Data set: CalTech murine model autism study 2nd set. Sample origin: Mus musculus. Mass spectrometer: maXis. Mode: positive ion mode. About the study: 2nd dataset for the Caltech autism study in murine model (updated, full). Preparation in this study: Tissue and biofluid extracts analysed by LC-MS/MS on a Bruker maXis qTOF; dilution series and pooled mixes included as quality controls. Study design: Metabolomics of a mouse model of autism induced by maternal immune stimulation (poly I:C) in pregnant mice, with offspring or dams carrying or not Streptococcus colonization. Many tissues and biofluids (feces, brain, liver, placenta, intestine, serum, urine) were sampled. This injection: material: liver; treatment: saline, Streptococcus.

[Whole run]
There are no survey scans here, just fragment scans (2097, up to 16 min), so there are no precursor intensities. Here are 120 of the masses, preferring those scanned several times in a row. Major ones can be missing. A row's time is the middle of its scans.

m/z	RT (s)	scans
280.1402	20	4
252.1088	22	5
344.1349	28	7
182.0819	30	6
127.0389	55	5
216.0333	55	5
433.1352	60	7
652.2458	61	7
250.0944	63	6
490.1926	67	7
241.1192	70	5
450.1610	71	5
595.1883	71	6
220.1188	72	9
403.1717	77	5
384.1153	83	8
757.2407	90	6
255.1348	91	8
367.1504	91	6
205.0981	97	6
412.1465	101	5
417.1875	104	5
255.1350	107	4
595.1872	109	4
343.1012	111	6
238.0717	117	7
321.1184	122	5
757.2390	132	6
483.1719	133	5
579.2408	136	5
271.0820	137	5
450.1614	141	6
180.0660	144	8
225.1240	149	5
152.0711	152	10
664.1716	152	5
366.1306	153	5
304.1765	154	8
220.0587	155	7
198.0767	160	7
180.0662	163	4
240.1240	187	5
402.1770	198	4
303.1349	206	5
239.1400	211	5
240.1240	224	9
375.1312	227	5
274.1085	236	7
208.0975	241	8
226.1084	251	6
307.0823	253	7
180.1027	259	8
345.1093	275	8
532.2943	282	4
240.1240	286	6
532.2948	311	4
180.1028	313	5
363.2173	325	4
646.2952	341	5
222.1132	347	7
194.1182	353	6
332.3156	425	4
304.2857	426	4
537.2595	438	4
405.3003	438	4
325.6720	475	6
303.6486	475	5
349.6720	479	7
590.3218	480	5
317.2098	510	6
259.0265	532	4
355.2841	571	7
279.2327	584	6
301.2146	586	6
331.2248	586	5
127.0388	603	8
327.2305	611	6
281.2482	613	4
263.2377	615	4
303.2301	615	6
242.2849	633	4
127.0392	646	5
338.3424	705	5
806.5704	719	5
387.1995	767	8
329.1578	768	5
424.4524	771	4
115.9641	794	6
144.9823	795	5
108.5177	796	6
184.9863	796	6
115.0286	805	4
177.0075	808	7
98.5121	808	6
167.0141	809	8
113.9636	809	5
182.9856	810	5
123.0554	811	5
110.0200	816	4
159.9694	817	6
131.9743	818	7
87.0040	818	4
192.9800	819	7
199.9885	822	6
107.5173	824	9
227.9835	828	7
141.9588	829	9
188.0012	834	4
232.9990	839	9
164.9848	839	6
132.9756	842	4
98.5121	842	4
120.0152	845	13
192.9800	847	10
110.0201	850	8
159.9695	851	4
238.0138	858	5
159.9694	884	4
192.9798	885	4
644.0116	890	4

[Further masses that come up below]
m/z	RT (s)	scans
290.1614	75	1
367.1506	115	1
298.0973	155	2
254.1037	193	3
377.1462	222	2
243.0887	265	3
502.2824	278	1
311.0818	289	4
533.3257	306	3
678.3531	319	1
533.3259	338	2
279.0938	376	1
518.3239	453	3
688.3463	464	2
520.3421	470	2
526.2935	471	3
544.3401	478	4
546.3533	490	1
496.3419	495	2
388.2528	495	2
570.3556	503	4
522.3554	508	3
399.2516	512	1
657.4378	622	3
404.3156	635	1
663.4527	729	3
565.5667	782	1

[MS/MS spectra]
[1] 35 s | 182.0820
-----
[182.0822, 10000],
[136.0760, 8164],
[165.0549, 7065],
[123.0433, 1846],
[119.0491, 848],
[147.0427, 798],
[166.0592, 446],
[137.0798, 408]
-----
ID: Tyrosine, C9H11NO3, [M+H]+, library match (level 2). SMILES NC(Cc1ccc(O)cc1)C(=O)O. (Organic acids and derivatives > Carboxylic acids and derivatives).
Peaks: 119.0491: C8H7O+ (loss of CH5NO2); 123.0433: C7H7O2+ (loss of C2H5NO); 136.0760: C8H10NO+ (loss of CH2O2); 165.0549: C9H9O3+ (loss of NH3); 182.0822: C9H12NO3+ (precursor)

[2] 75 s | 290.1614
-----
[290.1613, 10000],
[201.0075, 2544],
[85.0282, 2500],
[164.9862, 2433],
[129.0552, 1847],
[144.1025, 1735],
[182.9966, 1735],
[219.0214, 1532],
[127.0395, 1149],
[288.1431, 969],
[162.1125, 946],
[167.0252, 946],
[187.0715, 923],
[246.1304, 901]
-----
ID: [M+H]+ of CAR 6:1;O2, C13H23NO6 (rule-based lipid annotation). The places of the oxygens and of any double bond are not determined.
Peaks: 85.0282: C4H5O2+; 127.0395: C6H7O3+; 129.0552: C6H9O3+; 144.1025: C7H14NO2+; 162.1125: C7H16NO3+; 290.1613: C13H24NO6+ (precursor)

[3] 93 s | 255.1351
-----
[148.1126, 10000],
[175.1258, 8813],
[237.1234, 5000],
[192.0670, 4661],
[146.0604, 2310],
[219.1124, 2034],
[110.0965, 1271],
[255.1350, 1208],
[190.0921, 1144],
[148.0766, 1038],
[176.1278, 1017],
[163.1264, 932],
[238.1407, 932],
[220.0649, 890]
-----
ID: [M+H]+ of C12H18N2O4, probably pyrraline, NC(CCCCn1c(C=O)ccc1CO)C(=O)O.
Candidates for C12H18N2O4 [M+H]+, with the chance of each: pyrraline, NC(CCCCn1c(C=O)ccc1CO)C(=O)O (83%); not listed (17%)
Peaks: 110.0965: C7H12N+; 146.0604: C9H8NO+; 148.0766: C9H10NO+; 148.1126: C10H14N+; 192.0670: C10H10NO3+; 219.1124: C12H15N2O2+ (loss of 2 H2O); 237.1234: C12H17N2O3+ (loss of H2O); 255.1350: C12H19N2O4+ (precursor)

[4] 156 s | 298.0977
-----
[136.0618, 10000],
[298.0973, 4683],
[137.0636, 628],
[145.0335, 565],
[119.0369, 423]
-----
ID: [M+H]+ of C11H15N5O3S, probably 5'-methylthioadenosine, CSCC1OC(n2cnc3c(N)ncnc32)C(O)C1O. Likely class: 5'-deoxyribonucleosides.
Candidates for C11H15N5O3S [M+H]+, with the chance of each: 5'-methylthioadenosine, CSCC1OC(n2cnc3c(N)ncnc32)C(O)C1O (82%); not listed (18%)
Peaks: 136.0618: C5H6N5+ protonated adenine; 298.0973: C11H16N5O3S+ (precursor)

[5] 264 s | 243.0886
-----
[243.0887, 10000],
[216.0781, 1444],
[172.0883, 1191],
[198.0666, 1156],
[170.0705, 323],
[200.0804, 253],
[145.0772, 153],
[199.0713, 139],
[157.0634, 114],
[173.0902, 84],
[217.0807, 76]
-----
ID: Putatively lumichrome (C12H10N4O2, [M+H]+): Cc1cc2nc3[nH]c(=O)[nH]c(=O)c3nc2cc1C Stereochemistry is not determined.
Peaks: 145.0772: C9H9N2+ (loss of C3H2N2O2); 170.0705: C10H8N3+ (loss of C2H3NO2); 172.0883: C10H10N3+ (loss of C2HNO2); 198.0666: C11H8N3O+ (loss of CH3NO); 216.0781: C11H10N3O2+ (loss of HCN); 243.0887: C12H11N4O2+ (precursor)

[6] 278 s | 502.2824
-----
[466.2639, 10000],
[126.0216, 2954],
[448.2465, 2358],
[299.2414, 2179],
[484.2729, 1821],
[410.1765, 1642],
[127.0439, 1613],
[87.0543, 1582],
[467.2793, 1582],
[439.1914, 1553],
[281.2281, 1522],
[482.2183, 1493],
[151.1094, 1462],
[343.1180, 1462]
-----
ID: [M+H]+ of C25H43NO7S; a weak lead is CC(CC(=O)NCCS(=O)(=O)O)C1CCC2C3C(O)CC4CC(O)CCC4(C)C3CC(O)C12C or something close to it. A better scan would help confirm this.
Candidates for C25H43NO7S [M+H]+, with the chance of each: CC(CC(=O)NCCS(=O)(=O)O)C1CCC2C3C(O)CC4CC(O)CCC4(C)C3CC(O)C12C (9%); CC12CCC(O)CC1CC(O)C1C2CC(O)C2(C)C(CCCC(=O)NCCS(=O)(=O)O)CCC12 (3%); not listed (88%)
Peaks: 126.0216: C2H8NO3S+; 299.2414: C18H35OS+; 466.2639: C25H40NO5S+ (loss of 2 H2O); 484.2729: C25H42NO6S+ (loss of H2O)

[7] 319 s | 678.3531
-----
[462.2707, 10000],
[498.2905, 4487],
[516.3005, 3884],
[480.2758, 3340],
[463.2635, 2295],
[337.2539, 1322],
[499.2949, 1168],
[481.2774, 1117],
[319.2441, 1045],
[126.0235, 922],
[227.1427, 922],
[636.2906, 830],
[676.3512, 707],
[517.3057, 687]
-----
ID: [M+H]+ of C32H55NO12S; a weak lead is CC(CCC(=O)NCCS(=O)(=O)O)C1CCC2C3C(O)CC4CC(OC5OC(CO)C(O)C(O)C5O)CCC4(C)C3CC(O)C12C or something close to it.
Candidates for C32H55NO12S [M+H]+, with the chance of each: CC(CCC(=O)NCCS(=O)(=O)O)C1CCC2C3C(O)CC4CC(OC5OC(CO)C(O)C(O)C5O)CCC4(C)C3CC(O)C12C (12%); not listed (88%)
Peaks: 126.0235: C2H8NO3S+; 227.1427: C16H19O+; 337.2539: C24H33O+; 462.2707: C22H40NO9+; 498.2905: C26H44NO6S+; 516.3005: C26H46NO7S+

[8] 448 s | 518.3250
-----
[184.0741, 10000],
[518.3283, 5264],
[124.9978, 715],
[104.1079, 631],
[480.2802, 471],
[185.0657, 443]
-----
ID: lysophosphatidylcholine; LPC 18:3; C26H48NO7P; [M+H]+. Double-bond position and branching are not determined.
Peaks: 104.1079: C5H14NO+; 184.0741: C5H15NO4P+; 518.3283: C26H49NO7P+ (precursor)

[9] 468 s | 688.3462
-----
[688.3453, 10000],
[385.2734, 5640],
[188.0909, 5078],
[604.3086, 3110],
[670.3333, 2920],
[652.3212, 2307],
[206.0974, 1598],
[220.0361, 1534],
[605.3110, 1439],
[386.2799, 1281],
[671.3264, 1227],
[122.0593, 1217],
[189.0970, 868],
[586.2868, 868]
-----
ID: [M+H]+ of C33H54NO12P; a weak lead is CCC=CCC=CCC=CCC=CCC=CCC=CCCC(=O)OC(CO)COP(=O)(O)OCCNCC1(O)OCC(O)C(O)C1O or something close to it.
Candidates for C33H54NO12P [M+H]+, with the chance of each: CCC=CCC=CCC=CCC=CCC=CCC=CCCC(=O)OC(CO)COP(=O)(O)OCCNCC1(O)OCC(O)C(O)C1O (37%); CCC=CCC=CCC=CCC=CCC=CCC=CCCC(=O)OCC(O)COP(=O)(O)OCCNCC1(O)OCC(O)C(O)C1O (33%); not listed (30%)
Peaks: 122.0593: C7H8NO+; 188.0909: C8H14NO4+; 206.0974: C15H12N+; 220.0361: C7H11NO5P+; 386.2799: C21H41NO3P+; 652.3212: C33H51NO10P+ (loss of 2 H2O); 670.3333: C33H53NO11P+ (loss of H2O); 688.3453: C33H55NO12P+ (precursor)

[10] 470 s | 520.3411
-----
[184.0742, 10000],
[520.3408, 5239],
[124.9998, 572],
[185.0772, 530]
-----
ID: Probably LPC 18:2, C26H50NO7P, as [M+H]+.
Peaks: 124.9998: C2H6O4P+; 184.0742: C5H15NO4P+; 520.3408: C26H51NO7P+ (precursor)

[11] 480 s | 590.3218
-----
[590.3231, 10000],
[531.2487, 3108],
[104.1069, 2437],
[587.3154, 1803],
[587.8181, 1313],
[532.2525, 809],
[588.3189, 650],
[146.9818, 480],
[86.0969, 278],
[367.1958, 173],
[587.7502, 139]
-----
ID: Probably LPC 22:6, C30H50NO7P, as [M+Na]+.
Peaks: 86.0969: C5H12N+; 104.1069: C5H14NO+; 146.9818: C2H5NaO4P+; 531.2487: C27H41NaO7P+ (loss of C3H9N); 590.3231: C30H50NNaO7P+ (precursor)

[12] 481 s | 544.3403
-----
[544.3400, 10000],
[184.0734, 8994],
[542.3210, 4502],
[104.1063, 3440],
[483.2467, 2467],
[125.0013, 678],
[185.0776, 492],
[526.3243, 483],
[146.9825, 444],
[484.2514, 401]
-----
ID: [M+H]+ of LPC 20:4, C28H50NO7P.
Peaks: 104.1063: C5H14NO+; 125.0013: C2H6O4P+; 184.0734: C5H15NO4P+; 544.3400: C28H51NO7P+ (precursor)

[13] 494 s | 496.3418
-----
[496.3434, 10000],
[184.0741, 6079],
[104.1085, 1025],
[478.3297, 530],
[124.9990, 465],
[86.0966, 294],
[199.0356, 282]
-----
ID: [M+H]+ of LPC 16:0, C24H50NO7P (rule-based lipid annotation).
Peaks: 86.0966: C5H12N+; 104.1085: C5H14NO+; 124.9990: C2H6O4P+; 184.0741: C5H15NO4P+; 199.0356: C5H12O6P+; 478.3297: C24H49NO6P+ (loss of H2O); 496.3434: C24H51NO7P+ (precursor)

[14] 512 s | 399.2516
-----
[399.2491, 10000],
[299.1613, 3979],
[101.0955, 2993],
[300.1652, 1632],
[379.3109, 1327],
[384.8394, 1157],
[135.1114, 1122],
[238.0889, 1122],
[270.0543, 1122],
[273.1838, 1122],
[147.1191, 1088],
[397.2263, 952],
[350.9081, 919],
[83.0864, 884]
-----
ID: [M+H]+ of C18H39O7P; best candidate, uncertain: Tri(butoxyethyl)phosphate, CCCCOCCOP(=O)(OCCOCCCC)OCCOCCCC.

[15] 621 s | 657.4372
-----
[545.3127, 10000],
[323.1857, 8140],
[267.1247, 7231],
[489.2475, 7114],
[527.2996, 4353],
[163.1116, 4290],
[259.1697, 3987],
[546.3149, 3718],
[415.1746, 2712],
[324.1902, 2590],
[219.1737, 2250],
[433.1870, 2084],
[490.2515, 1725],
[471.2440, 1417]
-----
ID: [M+H]+ of C39H60O8; a weak lead is CC(C)(C)c1cc(CCC(=O)OCC(CO)(CO)COC(=O)CCc2cc(C(C)(C)C)c(O)c(C(C)(C)C)c2)cc(C(C)(C)C)c1O or something close to it. Likely class: Benzene and substituted derivatives.
Candidates for C39H60O8 [M+H]+, with the chance of each: CC(C)(C)c1cc(CCC(=O)OCC(CO)(CO)COC(=O)CCc2cc(C(C)(C)C)c(O)c(C(C)(C)C)c2)cc(C(C)(C)C)c1O (35%); CC(C)(C)c1cc(CCC(=O)OCC(C)(COC(=O)CCc2cc(C(C)(C)C)c(O)c(C(C)(C)C)c2)C(O)O)cc(C(C)(C)C)c1O (4%); not listed (61%)
Peaks: 163.1116: C11H15O+; 219.1737: C15H23O+; 259.1697: C17H23O2+; 267.1247: C14H19O5+; 323.1857: C18H27O5+; 415.1746: C23H27O7+; 433.1870: C23H29O8+; 489.2475: C27H37O8+; 527.2996: C31H43O7+; 545.3127: C31H45O8+

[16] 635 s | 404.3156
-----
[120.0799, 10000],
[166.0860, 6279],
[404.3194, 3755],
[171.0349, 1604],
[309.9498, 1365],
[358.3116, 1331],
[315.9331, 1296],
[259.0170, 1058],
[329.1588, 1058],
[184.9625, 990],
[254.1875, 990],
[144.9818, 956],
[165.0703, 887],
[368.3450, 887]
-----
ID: [M+H]+ of C25H41NO3; probably Phe-C16:0, CCCCCCCCCCCCCCCC(=O)NC(Cc1ccccc1)C(=O)O or a near isomer. Likely class: Carboxylic acids and derivatives.
Candidates for C25H41NO3 [M+H]+, with the chance of each: Phe-C16:0, CCCCCCCCCCCCCCCC(=O)NC(Cc1ccccc1)C(=O)O (43%); not listed (57%)
Peaks: 120.0799: C8H10N+; 165.0703: C13H9+; 166.0860: C9H12NO2+; 358.3116: C24H40NO+ (loss of CH2O2); 404.3194: C25H42NO3+ (precursor)

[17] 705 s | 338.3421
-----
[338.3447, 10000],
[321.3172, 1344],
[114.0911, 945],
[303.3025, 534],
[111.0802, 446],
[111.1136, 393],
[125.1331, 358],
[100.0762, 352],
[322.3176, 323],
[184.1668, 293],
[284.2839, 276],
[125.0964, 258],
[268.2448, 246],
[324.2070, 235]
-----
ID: Probably FA 22:1 amide, C22H43NO, as [M+H]+.

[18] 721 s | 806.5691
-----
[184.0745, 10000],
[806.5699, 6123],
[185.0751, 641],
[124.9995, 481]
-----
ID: Lipid: PC 38:6 (C46H80NO8P, [M+H]+). Sum composition; the individual chains are not resolved.
Peaks: 124.9995: C2H6O4P+; 184.0745: C5H15NO4P+; 806.5699: C46H81NO8P+ (precursor)

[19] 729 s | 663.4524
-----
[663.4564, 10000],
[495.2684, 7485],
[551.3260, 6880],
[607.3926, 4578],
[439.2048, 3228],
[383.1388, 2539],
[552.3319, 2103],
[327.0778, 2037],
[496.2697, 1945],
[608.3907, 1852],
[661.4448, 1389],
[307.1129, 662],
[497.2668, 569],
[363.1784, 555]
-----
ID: Tentative: Tris(2,4-di-tert-butylphenyl)phosphate (C42H63O4P, [M+H]+), CC(C)(C)c1ccc(OP(=O)(Oc2ccc(C(C)(C)C)cc2C(C)(C)C)Oc2ccc(C(C)(C)C)cc2C(C)(C)C)c(C(C)(C)C)c1, or a close isomer.
Peaks: 327.0778: C18H16O4P+; 383.1388: C22H24O4P+; 439.2048: C26H32O4P+; 495.2684: C30H40O4P+; 551.3260: C34H48O4P+; 607.3926: C38H56O4P+ (loss of C4H8); 663.4564: C42H64O4P+ (precursor)

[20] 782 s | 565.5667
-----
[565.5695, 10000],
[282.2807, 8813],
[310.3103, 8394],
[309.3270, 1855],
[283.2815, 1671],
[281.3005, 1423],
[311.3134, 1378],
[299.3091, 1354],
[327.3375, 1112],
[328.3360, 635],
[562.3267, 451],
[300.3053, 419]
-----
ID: [M+H]+ of C36H72N2O2; a weak lead is N-[2-(hexadecanoylamino)ethyl]octadecanamide, CCCCCCCCCCCCCCCCCC(=O)NCCNC(=O)CCCCCCCCCCCCCCC or something close to it.
Candidates for C36H72N2O2 [M+H]+, with the chance of each: N-[2-(hexadecanoylamino)ethyl]octadecanamide, CCCCCCCCCCCCCCCCCC(=O)NCCNC(=O)CCCCCCCCCCCCCCC (46%); not listed (54%)
Peaks: 282.2807: C18H36NO+; 309.3270: C20H41N2+; 310.3103: C20H40NO+; 327.3375: C20H43N2O+; 565.5695: C36H73N2O2+ (precursor)

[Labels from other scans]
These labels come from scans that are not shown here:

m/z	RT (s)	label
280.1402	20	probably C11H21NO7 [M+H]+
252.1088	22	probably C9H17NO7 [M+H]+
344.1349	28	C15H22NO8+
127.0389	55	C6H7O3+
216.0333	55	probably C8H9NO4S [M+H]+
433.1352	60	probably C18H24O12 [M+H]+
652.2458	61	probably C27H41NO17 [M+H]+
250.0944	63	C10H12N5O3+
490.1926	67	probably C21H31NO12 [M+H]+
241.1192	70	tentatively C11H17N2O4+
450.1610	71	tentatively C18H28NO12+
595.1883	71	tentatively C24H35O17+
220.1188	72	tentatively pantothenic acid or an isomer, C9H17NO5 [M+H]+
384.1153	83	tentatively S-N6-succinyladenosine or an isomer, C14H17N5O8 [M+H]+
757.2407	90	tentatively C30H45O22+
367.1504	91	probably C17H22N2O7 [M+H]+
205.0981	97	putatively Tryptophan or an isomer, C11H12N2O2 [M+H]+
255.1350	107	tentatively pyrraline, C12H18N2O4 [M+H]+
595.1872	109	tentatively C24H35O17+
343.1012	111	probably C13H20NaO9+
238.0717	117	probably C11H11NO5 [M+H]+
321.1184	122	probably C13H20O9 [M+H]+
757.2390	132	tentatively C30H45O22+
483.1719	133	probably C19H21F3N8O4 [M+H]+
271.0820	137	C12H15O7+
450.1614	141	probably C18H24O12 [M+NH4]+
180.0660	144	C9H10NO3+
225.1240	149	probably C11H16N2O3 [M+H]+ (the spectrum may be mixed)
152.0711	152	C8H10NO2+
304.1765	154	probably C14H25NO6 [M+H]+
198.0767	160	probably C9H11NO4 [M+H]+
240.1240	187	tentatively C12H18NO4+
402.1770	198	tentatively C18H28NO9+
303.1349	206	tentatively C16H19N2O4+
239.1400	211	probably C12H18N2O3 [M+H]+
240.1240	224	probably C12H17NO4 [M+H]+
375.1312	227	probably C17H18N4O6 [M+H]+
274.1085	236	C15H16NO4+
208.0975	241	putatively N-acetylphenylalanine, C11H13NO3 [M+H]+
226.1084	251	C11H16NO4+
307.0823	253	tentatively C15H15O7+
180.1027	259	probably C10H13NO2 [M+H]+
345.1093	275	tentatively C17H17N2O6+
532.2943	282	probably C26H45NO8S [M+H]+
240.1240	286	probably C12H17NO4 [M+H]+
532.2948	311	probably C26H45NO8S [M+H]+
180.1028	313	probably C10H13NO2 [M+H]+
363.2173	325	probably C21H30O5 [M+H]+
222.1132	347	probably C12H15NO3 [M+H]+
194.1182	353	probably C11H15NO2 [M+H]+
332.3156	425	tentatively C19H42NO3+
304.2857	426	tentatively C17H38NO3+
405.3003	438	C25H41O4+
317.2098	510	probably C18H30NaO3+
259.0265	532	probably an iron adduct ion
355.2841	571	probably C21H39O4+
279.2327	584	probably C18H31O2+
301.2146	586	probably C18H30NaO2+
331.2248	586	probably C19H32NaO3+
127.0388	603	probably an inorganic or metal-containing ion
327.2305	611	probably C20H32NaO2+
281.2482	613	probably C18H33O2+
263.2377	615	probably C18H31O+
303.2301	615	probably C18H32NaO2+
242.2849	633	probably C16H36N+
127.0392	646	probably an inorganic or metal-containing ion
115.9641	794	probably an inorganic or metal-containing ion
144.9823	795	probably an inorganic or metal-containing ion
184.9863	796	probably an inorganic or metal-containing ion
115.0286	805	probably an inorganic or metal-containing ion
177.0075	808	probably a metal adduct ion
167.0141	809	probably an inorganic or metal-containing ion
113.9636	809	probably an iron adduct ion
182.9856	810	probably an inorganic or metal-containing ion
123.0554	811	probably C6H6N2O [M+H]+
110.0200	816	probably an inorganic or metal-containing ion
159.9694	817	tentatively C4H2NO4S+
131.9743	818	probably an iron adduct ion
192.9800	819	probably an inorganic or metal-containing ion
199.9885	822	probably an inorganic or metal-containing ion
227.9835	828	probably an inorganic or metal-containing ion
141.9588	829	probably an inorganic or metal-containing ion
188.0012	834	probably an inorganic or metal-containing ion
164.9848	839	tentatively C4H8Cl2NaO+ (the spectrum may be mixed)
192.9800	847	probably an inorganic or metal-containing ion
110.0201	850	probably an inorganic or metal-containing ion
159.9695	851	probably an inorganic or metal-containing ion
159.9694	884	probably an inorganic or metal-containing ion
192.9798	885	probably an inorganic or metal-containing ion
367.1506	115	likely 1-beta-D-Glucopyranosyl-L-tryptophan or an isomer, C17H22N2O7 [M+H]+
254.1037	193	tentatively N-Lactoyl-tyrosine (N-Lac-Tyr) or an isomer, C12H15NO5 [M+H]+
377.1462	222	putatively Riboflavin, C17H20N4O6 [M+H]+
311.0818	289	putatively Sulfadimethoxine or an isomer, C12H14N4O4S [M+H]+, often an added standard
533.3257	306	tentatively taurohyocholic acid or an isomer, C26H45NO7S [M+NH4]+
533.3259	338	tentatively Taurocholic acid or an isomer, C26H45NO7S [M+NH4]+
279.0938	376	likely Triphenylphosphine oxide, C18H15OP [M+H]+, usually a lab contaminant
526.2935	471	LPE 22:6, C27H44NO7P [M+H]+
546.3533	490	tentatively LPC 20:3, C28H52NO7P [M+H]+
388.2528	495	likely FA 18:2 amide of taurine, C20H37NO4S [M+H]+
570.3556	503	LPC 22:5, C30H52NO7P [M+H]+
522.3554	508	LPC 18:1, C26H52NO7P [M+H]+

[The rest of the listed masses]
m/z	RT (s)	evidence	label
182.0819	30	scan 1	putatively Tyrosine, C9H11NO3 [M+H]+
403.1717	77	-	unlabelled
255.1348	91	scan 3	likely pyrraline, C12H18N2O4 [M+H]+
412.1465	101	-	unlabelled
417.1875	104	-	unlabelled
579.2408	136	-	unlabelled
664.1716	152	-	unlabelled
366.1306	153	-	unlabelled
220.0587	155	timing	probably [M+Na]+ of the molecule that gives 198.0767 (C9H11NO4)
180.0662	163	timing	probably [M+H-H2O]+ of the molecule that gives 198.0767 (C9H11NO4)
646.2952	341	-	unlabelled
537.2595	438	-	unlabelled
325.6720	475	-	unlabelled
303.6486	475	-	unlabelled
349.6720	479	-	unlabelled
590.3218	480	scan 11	likely LPC 22:6, C30H50NO7P [M+Na]+
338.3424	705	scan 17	likely FA 22:1 amide, C22H43NO [M+H]+, usually a lab contaminant
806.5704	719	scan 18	PC 38:6, C46H80NO8P [M+H]+
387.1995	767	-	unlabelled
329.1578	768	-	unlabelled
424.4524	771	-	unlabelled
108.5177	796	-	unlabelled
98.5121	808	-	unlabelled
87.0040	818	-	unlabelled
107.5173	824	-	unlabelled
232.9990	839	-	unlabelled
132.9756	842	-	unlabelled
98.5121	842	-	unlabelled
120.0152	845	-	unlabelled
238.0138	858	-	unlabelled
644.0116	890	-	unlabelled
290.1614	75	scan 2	CAR 6:1;O2, C13H23NO6 [M+H]+
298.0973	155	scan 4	likely 5'-methylthioadenosine, C11H15N5O3S [M+H]+
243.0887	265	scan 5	putatively lumichrome, C12H10N4O2 [M+H]+
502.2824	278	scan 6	tentatively CC(CC(=O)NCCS(=O)(=O)O)C1CCC2C3C(O)CC4CC(O)CCC4(C)C3CC(O)C12C or an isomer, C25H43NO7S [M+H]+
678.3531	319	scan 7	tentatively CC(CCC(=O)NCCS(=O)(=O)O)C1CCC2C3C(O)CC4CC(OC5OC(CO)C(O)C(O)C5O)CCC4(C)C3CC(O)C12C or an isomer, C32H55NO12S [M+H]+
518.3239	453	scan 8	LPC 18:3, C26H48NO7P [M+H]+
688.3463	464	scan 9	tentatively CCC=CCC=CCC=CCC=CCC=CCC=CCCC(=O)OC(CO)COP(=O)(O)OCCNCC1(O)OCC(O)C(O)C1O or an isomer, C33H54NO12P [M+H]+
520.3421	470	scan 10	likely LPC 18:2, C26H50NO7P [M+H]+
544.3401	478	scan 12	LPC 20:4, C28H50NO7P [M+H]+
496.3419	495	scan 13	LPC 16:0, C24H50NO7P [M+H]+
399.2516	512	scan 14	tentatively Tri(butoxyethyl)phosphate, C18H39O7P [M+H]+, usually a lab contaminant
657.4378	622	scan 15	tentatively CC(C)(C)c1cc(CCC(=O)OCC(CO)(CO)COC(=O)CCc2cc(C(C)(C)C)c(O)c(C(C)(C)C)c2)cc(C(C)(C)C)c1O or an isomer, C39H60O8 [M+H]+, usually a lab contaminant
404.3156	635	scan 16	likely Phe-C16:0 or an isomer, C25H41NO3 [M+H]+
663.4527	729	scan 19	tentatively Tris(2,4-di-tert-butylphenyl)phosphate or an isomer, C42H63O4P [M+H]+, usually a lab contaminant
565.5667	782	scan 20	tentatively N-[2-(hexadecanoylamino)ethyl]octadecanamide or an isomer, C36H72N2O2 [M+H]+, usually a lab contaminant

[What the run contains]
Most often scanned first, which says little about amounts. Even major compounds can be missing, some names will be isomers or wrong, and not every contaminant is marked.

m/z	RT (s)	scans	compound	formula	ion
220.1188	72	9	tentatively pantothenic acid or an isomer	C9H17NO5	[M+H]+
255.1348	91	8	likely pyrraline	C12H18N2O4	[M+H]+
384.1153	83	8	tentatively S-N6-succinyladenosine or an isomer	C14H17N5O8	[M+H]+
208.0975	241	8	putatively N-acetylphenylalanine	C11H13NO3	[M+H]+
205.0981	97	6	putatively Tryptophan or an isomer	C11H12N2O2	[M+H]+
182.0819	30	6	putatively Tyrosine	C9H11NO3	[M+H]+
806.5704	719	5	PC 38:6	C46H80NO8P	[M+H]+
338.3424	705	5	likely FA 22:1 amide, usually a lab contaminant	C22H43NO	[M+H]+
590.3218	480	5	likely LPC 22:6	C30H50NO7P	[M+Na]+
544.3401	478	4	LPC 20:4	C28H50NO7P	[M+H]+
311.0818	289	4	putatively Sulfadimethoxine or an isomer, often an added standard	C12H14N4O4S	[M+H]+
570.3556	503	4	LPC 22:5	C30H52NO7P	[M+H]+
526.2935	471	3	LPE 22:6	C27H44NO7P	[M+H]+
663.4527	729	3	tentatively Tris(2,4-di-tert-butylphenyl)phosphate or an isomer, usually a lab contaminant	C42H63O4P	[M+H]+
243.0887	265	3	putatively lumichrome	C12H10N4O2	[M+H]+
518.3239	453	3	LPC 18:3	C26H48NO7P	[M+H]+
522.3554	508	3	LPC 18:1	C26H52NO7P	[M+H]+
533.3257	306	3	tentatively taurohyocholic acid or an isomer	C26H45NO7S	[M+NH4]+
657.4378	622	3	tentatively CC(C)(C)c1cc(CCC(=O)OCC(CO)(CO)COC(=O)CCc2cc(C(C)(C)C)c(O)c(C(C)(C)C)c2)cc(C(C)(C)C)c1O or an isomer, usually a lab contaminant	C39H60O8	[M+H]+
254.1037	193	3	tentatively N-Lactoyl-tyrosine (N-Lac-Tyr) or an isomer	C12H15NO5	[M+H]+
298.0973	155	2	likely 5'-methylthioadenosine	C11H15N5O3S	[M+H]+
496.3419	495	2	LPC 16:0	C24H50NO7P	[M+H]+
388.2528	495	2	likely FA 18:2 amide of taurine	C20H37NO4S	[M+H]+
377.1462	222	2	putatively Riboflavin	C17H20N4O6	[M+H]+
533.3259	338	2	tentatively Taurocholic acid or an isomer	C26H45NO7S	[M+NH4]+
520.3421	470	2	likely LPC 18:2	C26H50NO7P	[M+H]+
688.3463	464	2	tentatively CCC=CCC=CCC=CCC=CCC=CCC=CCCC(=O)OC(CO)COP(=O)(O)OCCNCC1(O)OCC(O)C(O)C1O or an isomer	C33H54NO12P	[M+H]+
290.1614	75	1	CAR 6:1;O2	C13H23NO6	[M+H]+
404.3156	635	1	likely Phe-C16:0 or an isomer	C25H41NO3	[M+H]+
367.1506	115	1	likely 1-beta-D-Glucopyranosyl-L-tryptophan or an isomer	C17H22N2O7	[M+H]+
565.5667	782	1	tentatively N-[2-(hexadecanoylamino)ethyl]octadecanamide or an isomer, usually a lab contaminant	C36H72N2O2	[M+H]+
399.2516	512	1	tentatively Tri(butoxyethyl)phosphate, usually a lab contaminant	C18H39O7P	[M+H]+
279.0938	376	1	likely Triphenylphosphine oxide, usually a lab contaminant	C18H15OP	[M+H]+
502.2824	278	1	tentatively CC(CC(=O)NCCS(=O)(=O)O)C1CCC2C3C(O)CC4CC(O)CCC4(C)C3CC(O)C12C or an isomer	C25H43NO7S	[M+H]+
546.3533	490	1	tentatively LPC 20:3	C28H52NO7P	[M+H]+
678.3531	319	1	tentatively CC(CCC(=O)NCCS(=O)(=O)O)C1CCC2C3C(O)CC4CC(OC5OC(CO)C(O)C(O)C5O)CCC4(C)C3CC(O)C12C or an isomer	C32H55NO12S	[M+H]+